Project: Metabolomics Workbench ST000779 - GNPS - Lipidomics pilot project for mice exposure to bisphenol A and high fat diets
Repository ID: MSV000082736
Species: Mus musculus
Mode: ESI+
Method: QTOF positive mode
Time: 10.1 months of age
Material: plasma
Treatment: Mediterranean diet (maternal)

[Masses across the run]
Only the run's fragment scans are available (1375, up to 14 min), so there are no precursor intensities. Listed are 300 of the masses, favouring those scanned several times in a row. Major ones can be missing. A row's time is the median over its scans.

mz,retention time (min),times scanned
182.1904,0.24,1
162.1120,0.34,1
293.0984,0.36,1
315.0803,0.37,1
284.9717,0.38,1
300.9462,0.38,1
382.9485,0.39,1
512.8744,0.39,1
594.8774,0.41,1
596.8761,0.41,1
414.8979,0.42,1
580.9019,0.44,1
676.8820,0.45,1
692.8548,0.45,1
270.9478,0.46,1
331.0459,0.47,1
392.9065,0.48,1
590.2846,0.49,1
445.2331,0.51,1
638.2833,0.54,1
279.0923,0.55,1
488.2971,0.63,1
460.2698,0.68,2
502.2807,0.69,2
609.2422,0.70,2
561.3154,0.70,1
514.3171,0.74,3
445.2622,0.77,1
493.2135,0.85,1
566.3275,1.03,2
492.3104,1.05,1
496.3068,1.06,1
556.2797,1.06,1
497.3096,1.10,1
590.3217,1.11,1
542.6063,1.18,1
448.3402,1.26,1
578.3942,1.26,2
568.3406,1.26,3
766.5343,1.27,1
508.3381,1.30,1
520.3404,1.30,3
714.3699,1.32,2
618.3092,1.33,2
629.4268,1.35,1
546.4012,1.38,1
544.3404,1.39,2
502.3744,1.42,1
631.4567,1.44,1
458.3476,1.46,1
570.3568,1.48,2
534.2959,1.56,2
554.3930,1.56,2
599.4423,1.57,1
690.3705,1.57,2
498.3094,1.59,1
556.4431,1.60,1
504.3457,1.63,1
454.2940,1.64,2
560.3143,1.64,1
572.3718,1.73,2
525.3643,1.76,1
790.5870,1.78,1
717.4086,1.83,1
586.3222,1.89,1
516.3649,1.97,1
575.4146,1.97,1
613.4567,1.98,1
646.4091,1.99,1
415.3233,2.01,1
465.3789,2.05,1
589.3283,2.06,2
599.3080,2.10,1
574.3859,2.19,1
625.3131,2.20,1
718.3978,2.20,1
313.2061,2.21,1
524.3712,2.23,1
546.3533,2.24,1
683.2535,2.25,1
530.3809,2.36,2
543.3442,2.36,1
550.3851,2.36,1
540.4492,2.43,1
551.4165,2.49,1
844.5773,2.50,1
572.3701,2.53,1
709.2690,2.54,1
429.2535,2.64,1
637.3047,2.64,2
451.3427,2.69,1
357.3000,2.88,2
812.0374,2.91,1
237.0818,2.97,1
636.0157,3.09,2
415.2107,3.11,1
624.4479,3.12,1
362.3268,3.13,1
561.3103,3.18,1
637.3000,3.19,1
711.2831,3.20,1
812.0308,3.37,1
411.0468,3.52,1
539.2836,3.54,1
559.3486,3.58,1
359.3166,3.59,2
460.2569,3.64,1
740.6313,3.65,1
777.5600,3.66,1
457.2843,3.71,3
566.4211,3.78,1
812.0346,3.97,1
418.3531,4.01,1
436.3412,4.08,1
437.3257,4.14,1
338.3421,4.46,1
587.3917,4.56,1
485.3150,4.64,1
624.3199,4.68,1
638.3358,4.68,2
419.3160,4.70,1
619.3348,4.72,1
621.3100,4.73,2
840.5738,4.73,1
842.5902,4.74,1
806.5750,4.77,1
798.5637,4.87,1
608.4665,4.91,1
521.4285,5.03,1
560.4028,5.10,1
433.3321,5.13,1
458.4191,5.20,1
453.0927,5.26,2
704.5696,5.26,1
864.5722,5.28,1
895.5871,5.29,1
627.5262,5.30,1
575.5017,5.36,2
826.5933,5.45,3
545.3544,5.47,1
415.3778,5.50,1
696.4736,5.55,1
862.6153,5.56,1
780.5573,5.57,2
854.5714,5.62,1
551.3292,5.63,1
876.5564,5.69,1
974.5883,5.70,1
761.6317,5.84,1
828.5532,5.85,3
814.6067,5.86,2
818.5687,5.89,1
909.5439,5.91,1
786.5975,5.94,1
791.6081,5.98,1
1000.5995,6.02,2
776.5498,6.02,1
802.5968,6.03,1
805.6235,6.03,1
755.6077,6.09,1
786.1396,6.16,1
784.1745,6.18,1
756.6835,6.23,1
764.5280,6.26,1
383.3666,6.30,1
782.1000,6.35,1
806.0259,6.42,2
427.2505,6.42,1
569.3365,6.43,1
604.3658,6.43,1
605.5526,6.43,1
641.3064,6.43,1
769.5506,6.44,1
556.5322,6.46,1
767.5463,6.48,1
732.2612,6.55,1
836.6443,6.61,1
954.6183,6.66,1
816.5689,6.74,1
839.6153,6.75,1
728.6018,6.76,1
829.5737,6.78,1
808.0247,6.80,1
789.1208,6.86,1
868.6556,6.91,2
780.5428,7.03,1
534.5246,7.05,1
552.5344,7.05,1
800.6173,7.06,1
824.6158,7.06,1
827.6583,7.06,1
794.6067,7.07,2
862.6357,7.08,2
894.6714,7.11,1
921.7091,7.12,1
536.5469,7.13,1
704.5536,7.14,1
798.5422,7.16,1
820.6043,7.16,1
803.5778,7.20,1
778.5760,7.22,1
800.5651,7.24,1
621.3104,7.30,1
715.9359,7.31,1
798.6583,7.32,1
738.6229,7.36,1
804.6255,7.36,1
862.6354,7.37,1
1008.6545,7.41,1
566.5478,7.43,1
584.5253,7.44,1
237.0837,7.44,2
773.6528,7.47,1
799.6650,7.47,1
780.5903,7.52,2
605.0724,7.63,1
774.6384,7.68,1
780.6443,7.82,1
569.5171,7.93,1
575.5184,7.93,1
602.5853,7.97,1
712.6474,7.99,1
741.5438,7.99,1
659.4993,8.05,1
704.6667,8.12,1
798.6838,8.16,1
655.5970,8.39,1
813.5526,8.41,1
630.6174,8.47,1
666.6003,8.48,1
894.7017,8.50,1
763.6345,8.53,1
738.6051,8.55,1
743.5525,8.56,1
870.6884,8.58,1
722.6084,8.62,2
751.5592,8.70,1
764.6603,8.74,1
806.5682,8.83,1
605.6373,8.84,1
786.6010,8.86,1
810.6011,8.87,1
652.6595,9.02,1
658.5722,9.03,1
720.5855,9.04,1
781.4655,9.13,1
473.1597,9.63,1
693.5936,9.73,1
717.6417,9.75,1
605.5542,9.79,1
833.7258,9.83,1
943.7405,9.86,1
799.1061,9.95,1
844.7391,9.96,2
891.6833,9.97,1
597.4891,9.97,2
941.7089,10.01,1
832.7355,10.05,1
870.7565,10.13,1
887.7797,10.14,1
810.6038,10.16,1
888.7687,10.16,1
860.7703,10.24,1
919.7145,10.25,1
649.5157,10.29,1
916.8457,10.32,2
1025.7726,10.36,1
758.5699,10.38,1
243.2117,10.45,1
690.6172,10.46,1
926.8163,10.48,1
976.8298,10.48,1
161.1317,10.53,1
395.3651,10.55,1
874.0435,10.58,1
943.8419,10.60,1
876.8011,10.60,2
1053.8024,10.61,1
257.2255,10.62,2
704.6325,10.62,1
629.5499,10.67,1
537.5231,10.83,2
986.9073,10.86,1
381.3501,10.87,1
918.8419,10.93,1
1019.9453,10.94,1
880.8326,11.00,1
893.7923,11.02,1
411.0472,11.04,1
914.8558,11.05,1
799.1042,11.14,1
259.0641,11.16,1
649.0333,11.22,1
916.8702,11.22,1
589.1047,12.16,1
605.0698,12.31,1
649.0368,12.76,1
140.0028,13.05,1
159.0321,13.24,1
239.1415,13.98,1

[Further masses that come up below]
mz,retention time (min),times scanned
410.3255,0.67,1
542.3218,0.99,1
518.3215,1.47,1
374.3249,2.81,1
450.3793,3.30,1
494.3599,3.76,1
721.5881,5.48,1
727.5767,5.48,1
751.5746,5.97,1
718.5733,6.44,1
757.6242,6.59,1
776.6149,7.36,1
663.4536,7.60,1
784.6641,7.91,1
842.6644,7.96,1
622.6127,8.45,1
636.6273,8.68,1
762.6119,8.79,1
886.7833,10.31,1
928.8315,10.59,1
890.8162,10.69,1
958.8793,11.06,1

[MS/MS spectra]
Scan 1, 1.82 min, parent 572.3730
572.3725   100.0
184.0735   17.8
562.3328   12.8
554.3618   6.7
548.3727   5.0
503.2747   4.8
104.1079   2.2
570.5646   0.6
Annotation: Level 3: LPC 22:4 | C30H54NO7P | [M+H]+.
Peak assignments: 104.1079 C5H14NO+; 184.0735 C5H15NO4P+; 554.3618 C30H53NO6P+ loss of H2O; 572.3725 C30H55NO7P+ precursor

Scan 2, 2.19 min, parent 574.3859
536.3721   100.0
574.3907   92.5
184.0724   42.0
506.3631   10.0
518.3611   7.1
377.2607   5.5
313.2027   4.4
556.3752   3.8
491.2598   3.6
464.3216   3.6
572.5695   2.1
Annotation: Tentatively the lipid LPC 22:3 (C30H56NO7P, [M+H]+).
Peak assignments: 184.0724 C5H15NO4P+; 506.3631 C26H53NO6P+ loss of C4H4O; 518.3611 C27H53NO6P+ loss of C3H4O; 536.3721 C27H55NO7P+ loss of C3H2; 574.3907 C30H57NO7P+ precursor

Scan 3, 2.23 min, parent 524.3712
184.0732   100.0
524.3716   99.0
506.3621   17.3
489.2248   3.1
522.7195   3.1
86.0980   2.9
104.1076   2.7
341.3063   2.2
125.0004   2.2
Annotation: LPC 18:0, C26H54NO7P, [M+H]+; lysophosphatidylcholine by its class-specific fragments. Branching and the place of the chain on the backbone are not determined.
Peak assignments: 184.0732 C5H15NO4P+; 506.3621 C26H53NO6P+ loss of H2O; 524.3716 C26H55NO7P+ precursor

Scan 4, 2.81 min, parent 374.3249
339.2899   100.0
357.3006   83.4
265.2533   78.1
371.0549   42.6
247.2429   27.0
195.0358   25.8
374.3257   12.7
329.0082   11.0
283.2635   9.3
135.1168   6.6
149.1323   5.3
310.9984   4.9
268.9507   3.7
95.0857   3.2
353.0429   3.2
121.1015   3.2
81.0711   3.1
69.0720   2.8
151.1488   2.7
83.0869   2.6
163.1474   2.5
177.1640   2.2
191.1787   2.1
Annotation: Probably MG 18:1, C21H40O4, as [M+NH4]+.
Peak assignments: 135.1168 C10H15+; 149.1323 C11H17+; 247.2429 C18H31+; 265.2533 C18H33O+; 283.2635 C18H35O2+ loss of C3H9NO2; 339.2899 C21H39O3+ loss of H2O + NH3; 357.3006 C21H41O4+ loss of NH3; 374.3257 C21H44NO4+ precursor

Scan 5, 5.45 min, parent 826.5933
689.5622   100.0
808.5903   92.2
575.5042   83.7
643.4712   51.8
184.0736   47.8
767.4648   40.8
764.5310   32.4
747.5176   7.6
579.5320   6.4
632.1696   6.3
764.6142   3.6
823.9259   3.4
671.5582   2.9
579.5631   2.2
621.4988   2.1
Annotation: Tentatively the lipid PC 38:4;O (C46H84NO9P, [M+H]+).
Peak assignments: 184.0736 C5H15NO4P+; 575.5042 C37H67O4+; 579.5320 C37H71O4+; 643.4712 C36H68O7P+; 808.5903 C46H83NO8P+ loss of H2O

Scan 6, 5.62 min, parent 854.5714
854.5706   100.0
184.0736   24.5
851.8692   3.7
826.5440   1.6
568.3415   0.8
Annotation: Probably PC 42:10, C50H80NO8P, as [M+H]+.
Peak assignments: 184.0736 C5H15NO4P+; 826.5440 C48H77NO8P+ loss of C2H4; 854.5706 C50H81NO8P+ precursor

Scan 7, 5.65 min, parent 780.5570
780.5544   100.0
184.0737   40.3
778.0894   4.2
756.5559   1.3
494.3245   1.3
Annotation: [M+H]+ of PC 36:5, C44H78NO8P (rule-based lipid annotation). Only the total of carbons and double bonds is known.
Peak assignments: 184.0737 C5H15NO4P+; 780.5544 C44H79NO8P+ precursor

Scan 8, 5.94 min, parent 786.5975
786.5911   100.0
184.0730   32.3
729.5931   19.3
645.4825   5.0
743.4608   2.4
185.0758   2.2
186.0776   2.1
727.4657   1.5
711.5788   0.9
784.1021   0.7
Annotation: phosphatidylcholine; PC 36:2; C44H84NO8P; [M+H]+.
Peak assignments: 184.0730 C5H15NO4P+; 645.4825 C36H70O7P+

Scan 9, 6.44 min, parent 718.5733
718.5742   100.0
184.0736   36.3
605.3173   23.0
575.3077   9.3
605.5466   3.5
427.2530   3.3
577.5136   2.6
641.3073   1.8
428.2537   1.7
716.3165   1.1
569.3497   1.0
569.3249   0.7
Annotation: [M+H]+ of PC O-32:1, C40H80NO7P (rule-based lipid annotation).
Peak assignments: 184.0736 C5H15NO4P+; 718.5742 C40H81NO7P+ precursor

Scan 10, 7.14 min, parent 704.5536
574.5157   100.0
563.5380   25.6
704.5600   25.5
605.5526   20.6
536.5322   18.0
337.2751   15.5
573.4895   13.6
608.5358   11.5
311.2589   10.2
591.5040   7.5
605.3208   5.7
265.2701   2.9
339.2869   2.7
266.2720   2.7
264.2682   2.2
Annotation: Tentatively the lipid PE O-34:1 (C39H78NO7P, [M+H]+). This scan alone may not settle the call.
Peak assignments: 311.2589 C19H35O3+; 337.2751 C21H37O3+; 563.5380 C37H71O3+; 573.4895 C37H65O4+; 605.5526 C39H73O4+; 608.5358 C34H75NO5P+ loss of C5H4O2; 704.5600 C39H79NO7P+ precursor

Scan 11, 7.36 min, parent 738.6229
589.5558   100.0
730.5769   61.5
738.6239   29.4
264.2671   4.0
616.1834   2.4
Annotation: Tentatively the lipid HexCer 38:1;O2 (C44H85NO8, [M+H-H2O]+). Another ion of the same compound would help confirm this.
Peak assignments: 589.5558 C39H73O3+; 738.6239 C44H84NO7+ precursor

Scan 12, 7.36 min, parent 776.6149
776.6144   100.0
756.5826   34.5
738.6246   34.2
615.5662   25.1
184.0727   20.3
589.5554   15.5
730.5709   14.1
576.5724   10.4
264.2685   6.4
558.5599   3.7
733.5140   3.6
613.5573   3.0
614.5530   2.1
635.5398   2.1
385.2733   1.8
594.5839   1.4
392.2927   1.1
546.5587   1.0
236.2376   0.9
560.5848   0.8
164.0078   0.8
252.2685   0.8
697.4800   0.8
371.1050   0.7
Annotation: PC 35:0, C43H86NO8P, [M+H]+; phosphatidylcholine by its class-specific fragments.
Peak assignments: 184.0727 C5H15NO4P+; 264.2685 C18H34N+; 558.5599 C38H72NO+; 576.5724 C38H74NO2+; 589.5554 C39H73O3+; 613.5573 C41H73O3+; 614.5530 C40H72NO3+; 635.5398 C36H76O6P+; 730.5709 C41H81NO7P+ loss of C2H6O; 776.6144 C43H87NO8P+ precursor

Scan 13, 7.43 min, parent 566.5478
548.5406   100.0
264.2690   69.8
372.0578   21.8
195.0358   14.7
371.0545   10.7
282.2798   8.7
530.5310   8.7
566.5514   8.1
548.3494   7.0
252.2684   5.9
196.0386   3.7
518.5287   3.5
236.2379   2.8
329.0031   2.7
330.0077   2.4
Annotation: The fragments point to ceramide: Cer 18:1;O2/18:0, C36H71NO3, [M+H]+.
Peak assignments: 252.2684 C17H34N+; 264.2690 C18H34N+; 282.2798 C18H36NO+; 530.5310 C36H68NO+ loss of 2 H2O; 548.5406 C36H70NO2+ loss of H2O; 566.5514 C36H72NO3+ precursor

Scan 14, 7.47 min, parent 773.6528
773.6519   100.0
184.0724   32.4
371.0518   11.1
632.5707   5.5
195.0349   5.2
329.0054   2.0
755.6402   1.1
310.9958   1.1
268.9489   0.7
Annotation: Lipid: SM 39:1;O2 (C44H89N2O6P, [M+H]+).
Peak assignments: 184.0724 C5H15NO4P+; 773.6519 C44H90N2O6P+ precursor

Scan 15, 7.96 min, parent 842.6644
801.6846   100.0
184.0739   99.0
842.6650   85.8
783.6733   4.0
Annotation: Level 3: PC 40:2 | C48H92NO8P | [M+H]+.
Peak assignments: 184.0739 C5H15NO4P+; 842.6650 C48H93NO8P+ precursor

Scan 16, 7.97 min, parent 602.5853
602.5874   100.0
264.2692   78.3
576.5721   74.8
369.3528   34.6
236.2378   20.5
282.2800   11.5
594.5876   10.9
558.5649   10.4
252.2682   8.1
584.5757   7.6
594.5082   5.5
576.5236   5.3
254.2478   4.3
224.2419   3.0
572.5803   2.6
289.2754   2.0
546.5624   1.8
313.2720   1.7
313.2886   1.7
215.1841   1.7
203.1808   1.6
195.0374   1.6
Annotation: The fragments point to ceramide: Cer 18:1;O2/22:1, C40H77NO3, [M+H-H2O]+.
Peak assignments: 236.2378 C16H30N+; 252.2682 C17H34N+; 254.2478 C16H32NO+; 264.2692 C18H34N+; 282.2800 C18H36NO+; 558.5649 C38H72NO+ loss of C2H4O; 576.5721 C38H74NO2+ loss of C2H2; 584.5757 C40H74NO+ loss of H2O; 602.5874 C40H76NO2+ precursor

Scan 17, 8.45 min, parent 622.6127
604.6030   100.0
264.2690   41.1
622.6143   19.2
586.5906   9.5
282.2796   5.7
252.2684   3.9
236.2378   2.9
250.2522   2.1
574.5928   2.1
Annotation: Lipid: Cer 18:1;O2/22:0 (C40H79NO3, [M+H]+).
Peak assignments: 264.2690 C18H34N+; 282.2796 C18H36NO+; 586.5906 C40H76NO+ loss of 2 H2O; 604.6030 C40H78NO2+ loss of H2O; 622.6143 C40H80NO3+ precursor

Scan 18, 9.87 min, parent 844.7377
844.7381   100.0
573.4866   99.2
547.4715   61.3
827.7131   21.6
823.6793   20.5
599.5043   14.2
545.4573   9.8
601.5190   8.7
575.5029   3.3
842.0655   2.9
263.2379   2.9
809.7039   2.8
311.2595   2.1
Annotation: [M+NH4]+ of TG 50:4, C53H94O6 (rule-based lipid annotation).
Peak assignments: 545.4573 C35H61O4+; 547.4715 C35H63O4+; 573.4866 C37H65O4+; 599.5043 C39H67O4+; 601.5190 C39H69O4+; 827.7131 C53H95O6+ loss of NH3; 844.7381 C53H98NO6+ precursor

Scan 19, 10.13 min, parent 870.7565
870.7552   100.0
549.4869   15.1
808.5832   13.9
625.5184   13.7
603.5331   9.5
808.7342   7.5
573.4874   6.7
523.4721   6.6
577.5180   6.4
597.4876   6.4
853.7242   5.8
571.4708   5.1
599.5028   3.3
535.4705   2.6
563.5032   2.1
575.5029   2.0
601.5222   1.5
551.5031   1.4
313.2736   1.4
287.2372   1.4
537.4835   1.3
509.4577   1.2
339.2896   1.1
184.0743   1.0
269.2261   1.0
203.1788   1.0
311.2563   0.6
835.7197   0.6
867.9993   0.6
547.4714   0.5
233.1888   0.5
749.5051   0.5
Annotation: Level 3: TG 52:5 | C55H96O6 | [M+NH4]+.
Peak assignments: 203.1788 C15H23+; 269.2261 C20H29+; 287.2372 C20H31O+; 313.2736 C19H37O3+; 339.2896 C21H39O3+; 509.4577 C32H61O4+; 523.4721 C33H63O4+; 535.4705 C34H63O4+; 549.4869 C35H65O4+; 551.5031 C35H67O4+; 563.5032 C36H67O4+; 571.4708 C37H63O4+; 573.4874 C37H65O4+; 575.5029 C37H67O4+; 577.5180 C37H69O4+; 597.4876 C39H65O4+; 599.5028 C39H67O4+; 601.5222 C39H69O4+; 603.5331 C39H71O4+; 625.5184 C41H69O4+; 808.7342 C54H96O4+•; 835.7197 C55H95O5+ loss of H2O + NH3; 853.7242 C55H97O6+ loss of NH3; 870.7552 C55H100NO6+ precursor

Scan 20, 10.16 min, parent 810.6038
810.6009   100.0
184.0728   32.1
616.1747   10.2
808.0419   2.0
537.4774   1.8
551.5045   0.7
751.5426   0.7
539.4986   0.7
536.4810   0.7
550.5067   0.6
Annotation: [M+H]+ of PC 38:4, C46H84NO8P (rule-based lipid annotation).
Peak assignments: 184.0728 C5H15NO4P+; 810.6009 C46H85NO8P+ precursor

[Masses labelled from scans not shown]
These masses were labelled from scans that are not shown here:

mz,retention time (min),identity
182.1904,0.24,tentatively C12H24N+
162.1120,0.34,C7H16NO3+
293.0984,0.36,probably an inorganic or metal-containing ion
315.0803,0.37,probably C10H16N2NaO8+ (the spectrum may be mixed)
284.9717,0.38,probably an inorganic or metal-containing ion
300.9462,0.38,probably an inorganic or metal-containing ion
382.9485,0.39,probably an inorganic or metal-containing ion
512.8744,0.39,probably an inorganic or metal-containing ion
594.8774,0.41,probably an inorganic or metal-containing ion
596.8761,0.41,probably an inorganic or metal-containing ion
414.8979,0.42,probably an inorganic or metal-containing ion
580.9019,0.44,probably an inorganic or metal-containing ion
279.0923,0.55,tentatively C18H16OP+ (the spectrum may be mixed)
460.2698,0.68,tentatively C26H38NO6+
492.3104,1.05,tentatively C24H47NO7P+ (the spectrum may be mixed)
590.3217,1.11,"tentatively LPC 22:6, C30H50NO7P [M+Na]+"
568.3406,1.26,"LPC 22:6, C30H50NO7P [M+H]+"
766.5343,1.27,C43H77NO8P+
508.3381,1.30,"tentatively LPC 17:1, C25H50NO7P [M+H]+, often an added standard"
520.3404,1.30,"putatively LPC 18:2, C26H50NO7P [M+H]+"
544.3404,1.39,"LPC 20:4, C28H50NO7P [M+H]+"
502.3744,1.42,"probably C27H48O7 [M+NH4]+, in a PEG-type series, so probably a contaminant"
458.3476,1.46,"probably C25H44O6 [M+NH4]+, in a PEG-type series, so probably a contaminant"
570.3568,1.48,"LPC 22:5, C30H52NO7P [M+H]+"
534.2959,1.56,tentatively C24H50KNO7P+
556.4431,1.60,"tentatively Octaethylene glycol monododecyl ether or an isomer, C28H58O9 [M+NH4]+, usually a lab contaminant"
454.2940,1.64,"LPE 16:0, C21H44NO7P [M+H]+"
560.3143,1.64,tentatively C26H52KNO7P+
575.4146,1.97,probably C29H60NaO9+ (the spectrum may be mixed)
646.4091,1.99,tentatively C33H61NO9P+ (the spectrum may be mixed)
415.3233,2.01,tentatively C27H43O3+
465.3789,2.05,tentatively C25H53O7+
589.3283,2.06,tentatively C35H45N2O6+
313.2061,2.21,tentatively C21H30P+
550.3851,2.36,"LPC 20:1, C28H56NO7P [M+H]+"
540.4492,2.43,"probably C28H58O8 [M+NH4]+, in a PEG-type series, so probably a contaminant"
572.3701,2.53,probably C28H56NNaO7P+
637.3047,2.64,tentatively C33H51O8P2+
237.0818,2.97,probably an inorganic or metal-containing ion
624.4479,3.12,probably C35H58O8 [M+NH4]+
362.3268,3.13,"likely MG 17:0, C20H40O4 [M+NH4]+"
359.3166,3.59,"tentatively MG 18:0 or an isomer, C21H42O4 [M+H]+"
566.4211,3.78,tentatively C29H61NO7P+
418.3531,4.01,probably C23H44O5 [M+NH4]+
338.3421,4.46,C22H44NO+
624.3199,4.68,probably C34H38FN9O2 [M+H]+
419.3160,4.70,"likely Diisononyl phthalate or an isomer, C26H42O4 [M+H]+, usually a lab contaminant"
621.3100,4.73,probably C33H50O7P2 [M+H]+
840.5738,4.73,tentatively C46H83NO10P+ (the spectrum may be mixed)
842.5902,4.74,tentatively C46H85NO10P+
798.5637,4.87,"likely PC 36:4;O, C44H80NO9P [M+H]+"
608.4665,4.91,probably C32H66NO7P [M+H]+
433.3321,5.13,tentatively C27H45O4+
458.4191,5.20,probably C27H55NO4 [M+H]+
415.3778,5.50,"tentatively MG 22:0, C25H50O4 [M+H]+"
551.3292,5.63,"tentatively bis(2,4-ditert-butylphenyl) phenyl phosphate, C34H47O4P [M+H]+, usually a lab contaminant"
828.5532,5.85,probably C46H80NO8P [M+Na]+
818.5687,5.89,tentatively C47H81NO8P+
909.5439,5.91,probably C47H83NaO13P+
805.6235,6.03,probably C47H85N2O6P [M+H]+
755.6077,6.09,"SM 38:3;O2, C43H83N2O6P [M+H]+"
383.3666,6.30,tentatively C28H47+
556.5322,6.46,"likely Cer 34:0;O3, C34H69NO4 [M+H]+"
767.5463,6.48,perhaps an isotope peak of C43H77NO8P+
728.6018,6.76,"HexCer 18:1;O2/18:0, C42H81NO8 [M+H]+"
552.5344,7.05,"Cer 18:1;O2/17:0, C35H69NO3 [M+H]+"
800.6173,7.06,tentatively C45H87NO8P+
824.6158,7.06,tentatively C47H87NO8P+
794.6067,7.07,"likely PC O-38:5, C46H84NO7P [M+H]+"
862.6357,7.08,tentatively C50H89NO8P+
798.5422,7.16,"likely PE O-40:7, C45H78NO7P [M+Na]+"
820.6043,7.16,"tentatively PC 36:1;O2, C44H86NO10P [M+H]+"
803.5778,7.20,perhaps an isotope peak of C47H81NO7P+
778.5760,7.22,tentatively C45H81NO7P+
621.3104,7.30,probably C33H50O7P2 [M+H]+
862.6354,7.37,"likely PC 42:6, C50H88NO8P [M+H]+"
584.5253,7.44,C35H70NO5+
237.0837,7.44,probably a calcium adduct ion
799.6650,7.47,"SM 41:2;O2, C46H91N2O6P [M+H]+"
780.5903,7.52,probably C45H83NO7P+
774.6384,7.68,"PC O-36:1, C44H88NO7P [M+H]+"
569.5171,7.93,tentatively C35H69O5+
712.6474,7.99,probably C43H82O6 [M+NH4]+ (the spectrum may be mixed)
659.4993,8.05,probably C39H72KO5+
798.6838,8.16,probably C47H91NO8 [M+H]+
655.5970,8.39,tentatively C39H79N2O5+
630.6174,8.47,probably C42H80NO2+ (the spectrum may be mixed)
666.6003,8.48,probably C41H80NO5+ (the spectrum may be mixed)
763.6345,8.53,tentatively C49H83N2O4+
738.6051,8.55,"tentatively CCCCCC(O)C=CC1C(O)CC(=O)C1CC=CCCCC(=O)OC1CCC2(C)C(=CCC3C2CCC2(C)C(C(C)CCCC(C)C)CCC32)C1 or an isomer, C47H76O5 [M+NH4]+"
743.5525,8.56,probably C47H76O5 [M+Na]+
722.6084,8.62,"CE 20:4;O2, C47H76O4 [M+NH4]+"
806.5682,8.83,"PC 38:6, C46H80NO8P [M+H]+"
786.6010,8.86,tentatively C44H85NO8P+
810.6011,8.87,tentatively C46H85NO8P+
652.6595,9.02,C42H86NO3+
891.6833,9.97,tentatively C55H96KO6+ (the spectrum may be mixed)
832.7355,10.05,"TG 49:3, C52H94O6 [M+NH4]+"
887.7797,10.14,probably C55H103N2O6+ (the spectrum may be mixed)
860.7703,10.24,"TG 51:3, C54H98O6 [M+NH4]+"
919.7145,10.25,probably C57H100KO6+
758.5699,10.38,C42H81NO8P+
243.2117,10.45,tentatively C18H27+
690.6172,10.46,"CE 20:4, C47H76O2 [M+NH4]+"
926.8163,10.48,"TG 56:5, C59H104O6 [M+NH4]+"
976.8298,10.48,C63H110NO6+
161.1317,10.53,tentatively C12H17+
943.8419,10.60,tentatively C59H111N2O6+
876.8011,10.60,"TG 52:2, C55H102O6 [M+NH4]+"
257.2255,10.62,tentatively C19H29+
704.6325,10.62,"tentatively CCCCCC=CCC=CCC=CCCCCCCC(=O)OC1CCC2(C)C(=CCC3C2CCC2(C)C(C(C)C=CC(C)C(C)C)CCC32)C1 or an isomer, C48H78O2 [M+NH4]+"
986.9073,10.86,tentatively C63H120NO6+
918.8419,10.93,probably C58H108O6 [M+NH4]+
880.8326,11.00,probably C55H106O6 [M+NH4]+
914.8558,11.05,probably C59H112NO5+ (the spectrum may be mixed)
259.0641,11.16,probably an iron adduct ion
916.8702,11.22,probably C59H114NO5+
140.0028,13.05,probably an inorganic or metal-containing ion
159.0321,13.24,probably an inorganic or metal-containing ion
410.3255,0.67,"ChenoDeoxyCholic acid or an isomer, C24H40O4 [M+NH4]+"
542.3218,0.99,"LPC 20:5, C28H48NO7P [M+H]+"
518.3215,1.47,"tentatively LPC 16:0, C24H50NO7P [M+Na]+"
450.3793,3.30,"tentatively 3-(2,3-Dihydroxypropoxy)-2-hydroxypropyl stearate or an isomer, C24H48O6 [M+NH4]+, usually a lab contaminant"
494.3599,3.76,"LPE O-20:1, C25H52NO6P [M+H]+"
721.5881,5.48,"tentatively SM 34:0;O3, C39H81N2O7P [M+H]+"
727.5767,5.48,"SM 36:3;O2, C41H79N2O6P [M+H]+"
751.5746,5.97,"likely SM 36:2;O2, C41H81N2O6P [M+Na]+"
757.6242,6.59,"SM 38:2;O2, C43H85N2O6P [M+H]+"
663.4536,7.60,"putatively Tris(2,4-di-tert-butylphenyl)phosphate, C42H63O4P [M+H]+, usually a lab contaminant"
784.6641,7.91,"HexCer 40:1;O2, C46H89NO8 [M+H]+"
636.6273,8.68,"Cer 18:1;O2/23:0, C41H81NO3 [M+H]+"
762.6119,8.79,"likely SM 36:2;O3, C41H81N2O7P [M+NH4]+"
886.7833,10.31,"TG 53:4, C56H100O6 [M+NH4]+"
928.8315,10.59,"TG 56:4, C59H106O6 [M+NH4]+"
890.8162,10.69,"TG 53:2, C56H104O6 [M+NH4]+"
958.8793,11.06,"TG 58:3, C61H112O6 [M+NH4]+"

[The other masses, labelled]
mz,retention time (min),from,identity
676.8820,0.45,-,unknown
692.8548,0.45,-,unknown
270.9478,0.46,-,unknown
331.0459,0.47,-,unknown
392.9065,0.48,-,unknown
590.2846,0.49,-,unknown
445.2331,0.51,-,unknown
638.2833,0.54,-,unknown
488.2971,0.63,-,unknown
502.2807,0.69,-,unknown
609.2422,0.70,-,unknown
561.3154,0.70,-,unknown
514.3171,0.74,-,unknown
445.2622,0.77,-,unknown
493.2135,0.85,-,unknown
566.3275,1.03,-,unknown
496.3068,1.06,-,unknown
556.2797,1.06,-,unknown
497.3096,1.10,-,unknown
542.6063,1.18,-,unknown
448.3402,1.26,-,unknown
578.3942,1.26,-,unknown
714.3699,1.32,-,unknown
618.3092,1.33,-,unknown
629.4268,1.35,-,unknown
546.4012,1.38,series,"probably an ethoxylated polymer, in a series 44.026 Da apart in neutral mass"
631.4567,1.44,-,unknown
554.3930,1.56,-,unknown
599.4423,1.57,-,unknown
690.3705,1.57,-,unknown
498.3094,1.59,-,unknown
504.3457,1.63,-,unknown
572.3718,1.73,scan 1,"LPC 22:4, C30H54NO7P [M+H]+"
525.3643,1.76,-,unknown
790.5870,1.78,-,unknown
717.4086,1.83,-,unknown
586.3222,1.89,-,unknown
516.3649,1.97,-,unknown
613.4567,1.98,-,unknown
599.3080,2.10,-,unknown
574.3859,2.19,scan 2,"tentatively LPC 22:3, C30H56NO7P [M+H]+"
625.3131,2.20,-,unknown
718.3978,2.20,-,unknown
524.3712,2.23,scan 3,"LPC 18:0, C26H54NO7P [M+H]+"
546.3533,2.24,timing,probably [M+Na]+ of the molecule that gives 524.3712 (LPC 18:0)
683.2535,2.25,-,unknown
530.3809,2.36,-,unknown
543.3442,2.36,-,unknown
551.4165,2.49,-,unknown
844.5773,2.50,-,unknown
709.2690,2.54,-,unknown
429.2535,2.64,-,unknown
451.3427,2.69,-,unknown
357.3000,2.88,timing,probably [M+H]+ of the molecule that gives 374.3249 (likely MG 18:1)
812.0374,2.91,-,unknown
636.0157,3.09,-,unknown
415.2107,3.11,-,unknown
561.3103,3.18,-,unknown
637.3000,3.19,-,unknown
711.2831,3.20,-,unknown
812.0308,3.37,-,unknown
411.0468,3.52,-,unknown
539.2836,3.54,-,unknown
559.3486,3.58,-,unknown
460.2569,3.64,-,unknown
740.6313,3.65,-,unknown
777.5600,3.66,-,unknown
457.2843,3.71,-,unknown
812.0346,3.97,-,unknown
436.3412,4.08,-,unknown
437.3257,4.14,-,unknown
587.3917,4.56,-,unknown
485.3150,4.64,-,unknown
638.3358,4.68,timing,probably [M+NH4]+ of the molecule that gives 621.3100 (C33H50O7P2)
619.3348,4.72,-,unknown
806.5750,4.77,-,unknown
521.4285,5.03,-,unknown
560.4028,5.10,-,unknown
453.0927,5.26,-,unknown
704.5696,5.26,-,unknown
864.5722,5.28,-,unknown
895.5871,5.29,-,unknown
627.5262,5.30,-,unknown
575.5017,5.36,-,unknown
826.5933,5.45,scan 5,"tentatively PC 38:4;O, C46H84NO9P [M+H]+"
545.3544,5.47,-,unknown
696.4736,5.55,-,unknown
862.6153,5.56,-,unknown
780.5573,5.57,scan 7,"PC 36:5, C44H78NO8P [M+H]+"
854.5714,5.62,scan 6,"likely PC 42:10, C50H80NO8P [M+H]+"
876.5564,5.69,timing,probably [M+Na]+ of the molecule that gives 854.5714 (likely PC 42:10)
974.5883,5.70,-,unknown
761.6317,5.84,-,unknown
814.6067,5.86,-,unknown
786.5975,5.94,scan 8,"PC 36:2, C44H84NO8P [M+H]+"
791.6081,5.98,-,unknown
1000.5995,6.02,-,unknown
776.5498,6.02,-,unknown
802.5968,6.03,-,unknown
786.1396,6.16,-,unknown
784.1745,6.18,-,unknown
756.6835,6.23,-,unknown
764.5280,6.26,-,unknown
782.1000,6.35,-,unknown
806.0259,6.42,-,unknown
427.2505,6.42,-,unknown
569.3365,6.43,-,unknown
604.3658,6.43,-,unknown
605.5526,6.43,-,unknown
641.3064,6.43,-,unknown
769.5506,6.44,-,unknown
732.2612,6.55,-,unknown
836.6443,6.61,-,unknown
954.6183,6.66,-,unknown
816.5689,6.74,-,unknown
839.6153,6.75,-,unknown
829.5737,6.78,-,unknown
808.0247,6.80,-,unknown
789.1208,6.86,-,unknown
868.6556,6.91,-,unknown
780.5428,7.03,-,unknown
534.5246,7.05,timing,probably [M+H-H2O]+ of the molecule that gives 552.5344 (Cer 18:1;O2/17:0)
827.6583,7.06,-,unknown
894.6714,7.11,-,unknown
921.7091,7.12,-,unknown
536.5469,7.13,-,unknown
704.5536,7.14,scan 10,"tentatively PE O-34:1, C39H78NO7P [M+H]+"
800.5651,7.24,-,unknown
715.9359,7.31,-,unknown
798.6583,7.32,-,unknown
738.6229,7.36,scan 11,"tentatively HexCer 38:1;O2, C44H85NO8 [M+H-H2O]+"
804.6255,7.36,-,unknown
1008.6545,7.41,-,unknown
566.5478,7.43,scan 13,"Cer 18:1;O2/18:0, C36H71NO3 [M+H]+"
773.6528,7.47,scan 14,"SM 39:1;O2, C44H89N2O6P [M+H]+"
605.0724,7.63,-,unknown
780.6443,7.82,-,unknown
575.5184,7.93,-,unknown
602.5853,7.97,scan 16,"Cer 18:1;O2/22:1, C40H77NO3 [M+H-H2O]+"
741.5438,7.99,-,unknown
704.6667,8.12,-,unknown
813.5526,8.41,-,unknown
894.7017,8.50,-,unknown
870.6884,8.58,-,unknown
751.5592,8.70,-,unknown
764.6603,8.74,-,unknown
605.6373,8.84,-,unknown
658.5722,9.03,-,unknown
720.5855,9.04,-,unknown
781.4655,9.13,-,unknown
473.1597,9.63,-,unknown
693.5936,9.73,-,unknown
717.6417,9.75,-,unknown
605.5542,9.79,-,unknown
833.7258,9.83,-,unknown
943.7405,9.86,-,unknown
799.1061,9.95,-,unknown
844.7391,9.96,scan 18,"TG 50:4, C53H94O6 [M+NH4]+"
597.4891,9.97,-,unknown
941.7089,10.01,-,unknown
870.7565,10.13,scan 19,"TG 52:5, C55H96O6 [M+NH4]+"
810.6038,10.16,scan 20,"PC 38:4, C46H84NO8P [M+H]+"
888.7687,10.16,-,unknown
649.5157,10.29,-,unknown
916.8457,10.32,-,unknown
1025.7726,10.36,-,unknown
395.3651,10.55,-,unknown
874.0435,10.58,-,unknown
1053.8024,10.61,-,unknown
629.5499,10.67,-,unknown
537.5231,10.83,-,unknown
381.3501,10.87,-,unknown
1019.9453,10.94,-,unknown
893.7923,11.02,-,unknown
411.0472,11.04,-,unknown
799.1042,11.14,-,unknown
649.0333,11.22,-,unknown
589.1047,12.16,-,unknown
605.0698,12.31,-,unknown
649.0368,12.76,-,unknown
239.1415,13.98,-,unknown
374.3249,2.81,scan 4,"likely MG 18:1, C21H40O4 [M+NH4]+"
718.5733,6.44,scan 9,"PC O-32:1, C40H80NO7P [M+H]+"
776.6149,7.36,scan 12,"PC 35:0, C43H86NO8P [M+H]+"
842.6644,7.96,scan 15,"PC 40:2, C48H92NO8P [M+H]+"
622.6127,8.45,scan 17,"Cer 18:1;O2/22:0, C40H79NO3 [M+H]+"

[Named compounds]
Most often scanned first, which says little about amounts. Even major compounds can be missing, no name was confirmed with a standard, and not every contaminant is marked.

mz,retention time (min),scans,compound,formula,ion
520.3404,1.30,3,putatively LPC 18:2,C26H50NO7P,[M+H]+
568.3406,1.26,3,LPC 22:6,C30H50NO7P,[M+H]+
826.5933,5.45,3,tentatively PC 38:4;O,C46H84NO9P,[M+H]+
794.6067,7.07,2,likely PC O-38:5,C46H84NO7P,[M+H]+
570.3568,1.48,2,LPC 22:5,C30H52NO7P,[M+H]+
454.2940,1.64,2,LPE 16:0,C21H44NO7P,[M+H]+
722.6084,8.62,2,CE 20:4;O2,C47H76O4,[M+NH4]+
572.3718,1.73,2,LPC 22:4,C30H54NO7P,[M+H]+
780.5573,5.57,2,PC 36:5,C44H78NO8P,[M+H]+
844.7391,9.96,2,TG 50:4,C53H94O6,[M+NH4]+
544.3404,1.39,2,LPC 20:4,C28H50NO7P,[M+H]+
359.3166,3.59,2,tentatively MG 18:0 or an isomer,C21H42O4,[M+H]+
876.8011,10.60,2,TG 52:2,C55H102O6,[M+NH4]+
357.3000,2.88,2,likely MG 18:1,C21H40O4,probably [M+H]+
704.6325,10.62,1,tentatively CCCCCC=CCC=CCC=CCCCCCCC(=O)OC1CCC2(C)C(=CCC3C2CCC2(C)C(C(C)C=CC(C)C(C)C)CCC32)C1 or an isomer,C48H78O2,[M+NH4]+
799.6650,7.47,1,SM 41:2;O2,C46H91N2O6P,[M+H]+
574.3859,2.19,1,tentatively LPC 22:3,C30H56NO7P,[M+H]+
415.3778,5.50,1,tentatively MG 22:0,C25H50O4,[M+H]+
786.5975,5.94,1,PC 36:2,C44H84NO8P,[M+H]+
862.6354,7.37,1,likely PC 42:6,C50H88NO8P,[M+H]+
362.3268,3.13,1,likely MG 17:0,C20H40O4,[M+NH4]+
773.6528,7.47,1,SM 39:1;O2,C44H89N2O6P,[M+H]+
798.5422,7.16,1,likely PE O-40:7,C45H78NO7P,[M+Na]+
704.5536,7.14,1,tentatively PE O-34:1,C39H78NO7P,[M+H]+
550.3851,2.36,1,LPC 20:1,C28H56NO7P,[M+H]+
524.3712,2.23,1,LPC 18:0,C26H54NO7P,[M+H]+
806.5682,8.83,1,PC 38:6,C46H80NO8P,[M+H]+
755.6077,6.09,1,SM 38:3;O2,C43H83N2O6P,[M+H]+
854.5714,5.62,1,likely PC 42:10,C50H80NO8P,[M+H]+
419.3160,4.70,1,"likely Diisononyl phthalate or an isomer, usually a lab contaminant",C26H42O4,[M+H]+
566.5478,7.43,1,Cer 18:1;O2/18:0,C36H71NO3,[M+H]+
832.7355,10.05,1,TG 49:3,C52H94O6,[M+NH4]+
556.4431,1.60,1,"tentatively Octaethylene glycol monododecyl ether or an isomer, usually a lab contaminant",C28H58O9,[M+NH4]+
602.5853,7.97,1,Cer 18:1;O2/22:1,C40H77NO3,[M+H-H2O]+
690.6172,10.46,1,CE 20:4,C47H76O2,[M+NH4]+
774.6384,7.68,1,PC O-36:1,C44H88NO7P,[M+H]+
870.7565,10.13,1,TG 52:5,C55H96O6,[M+NH4]+
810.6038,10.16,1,PC 38:4,C46H84NO8P,[M+H]+
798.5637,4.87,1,likely PC 36:4;O,C44H80NO9P,[M+H]+
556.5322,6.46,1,likely Cer 34:0;O3,C34H69NO4,[M+H]+
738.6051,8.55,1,tentatively CCCCCC(O)C=CC1C(O)CC(=O)C1CC=CCCCC(=O)OC1CCC2(C)C(=CCC3C2CCC2(C)C(C(C)CCCC(C)C)CCC32)C1 or an isomer,C47H76O5,[M+NH4]+
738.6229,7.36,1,tentatively HexCer 38:1;O2,C44H85NO8,[M+H-H2O]+
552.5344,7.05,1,Cer 18:1;O2/17:0,C35H69NO3,[M+H]+
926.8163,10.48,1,TG 56:5,C59H104O6,[M+NH4]+
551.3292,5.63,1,"tentatively bis(2,4-ditert-butylphenyl) phenyl phosphate, usually a lab contaminant",C34H47O4P,[M+H]+
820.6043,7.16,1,tentatively PC 36:1;O2,C44H86NO10P,[M+H]+
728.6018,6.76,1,HexCer 18:1;O2/18:0,C42H81NO8,[M+H]+
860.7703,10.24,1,TG 51:3,C54H98O6,[M+NH4]+
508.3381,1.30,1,"tentatively LPC 17:1, often an added standard",C25H50NO7P,[M+H]+
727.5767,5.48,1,SM 36:3;O2,C41H79N2O6P,[M+H]+
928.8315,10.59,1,TG 56:4,C59H106O6,[M+NH4]+
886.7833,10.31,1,TG 53:4,C56H100O6,[M+NH4]+
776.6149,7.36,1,PC 35:0,C43H86NO8P,[M+H]+
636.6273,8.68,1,Cer 18:1;O2/23:0,C41H81NO3,[M+H]+
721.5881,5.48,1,tentatively SM 34:0;O3,C39H81N2O7P,[M+H]+
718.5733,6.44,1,PC O-32:1,C40H80NO7P,[M+H]+
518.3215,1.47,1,tentatively LPC 16:0,C24H50NO7P,[M+Na]+
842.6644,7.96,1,PC 40:2,C48H92NO8P,[M+H]+
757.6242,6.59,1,SM 38:2;O2,C43H85N2O6P,[M+H]+
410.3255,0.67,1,ChenoDeoxyCholic acid or an isomer,C24H40O4,[M+NH4]+
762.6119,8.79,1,likely SM 36:2;O3,C41H81N2O7P,[M+NH4]+
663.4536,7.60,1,"putatively Tris(2,4-di-tert-butylphenyl)phosphate, usually a lab contaminant",C42H63O4P,[M+H]+
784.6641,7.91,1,HexCer 40:1;O2,C46H89NO8,[M+H]+
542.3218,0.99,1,LPC 20:5,C28H48NO7P,[M+H]+
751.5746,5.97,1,likely SM 36:2;O2,C41H81N2O6P,[M+Na]+
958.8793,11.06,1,TG 58:3,C61H112O6,[M+NH4]+
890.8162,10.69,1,TG 53:2,C56H104O6,[M+NH4]+
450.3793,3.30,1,"tentatively 3-(2,3-Dihydroxypropoxy)-2-hydroxypropyl stearate or an isomer, usually a lab contaminant",C24H48O6,[M+NH4]+
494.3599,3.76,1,LPE O-20:1,C25H52NO6P,[M+H]+
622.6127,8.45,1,Cer 18:1;O2/22:0,C40H79NO3,[M+H]+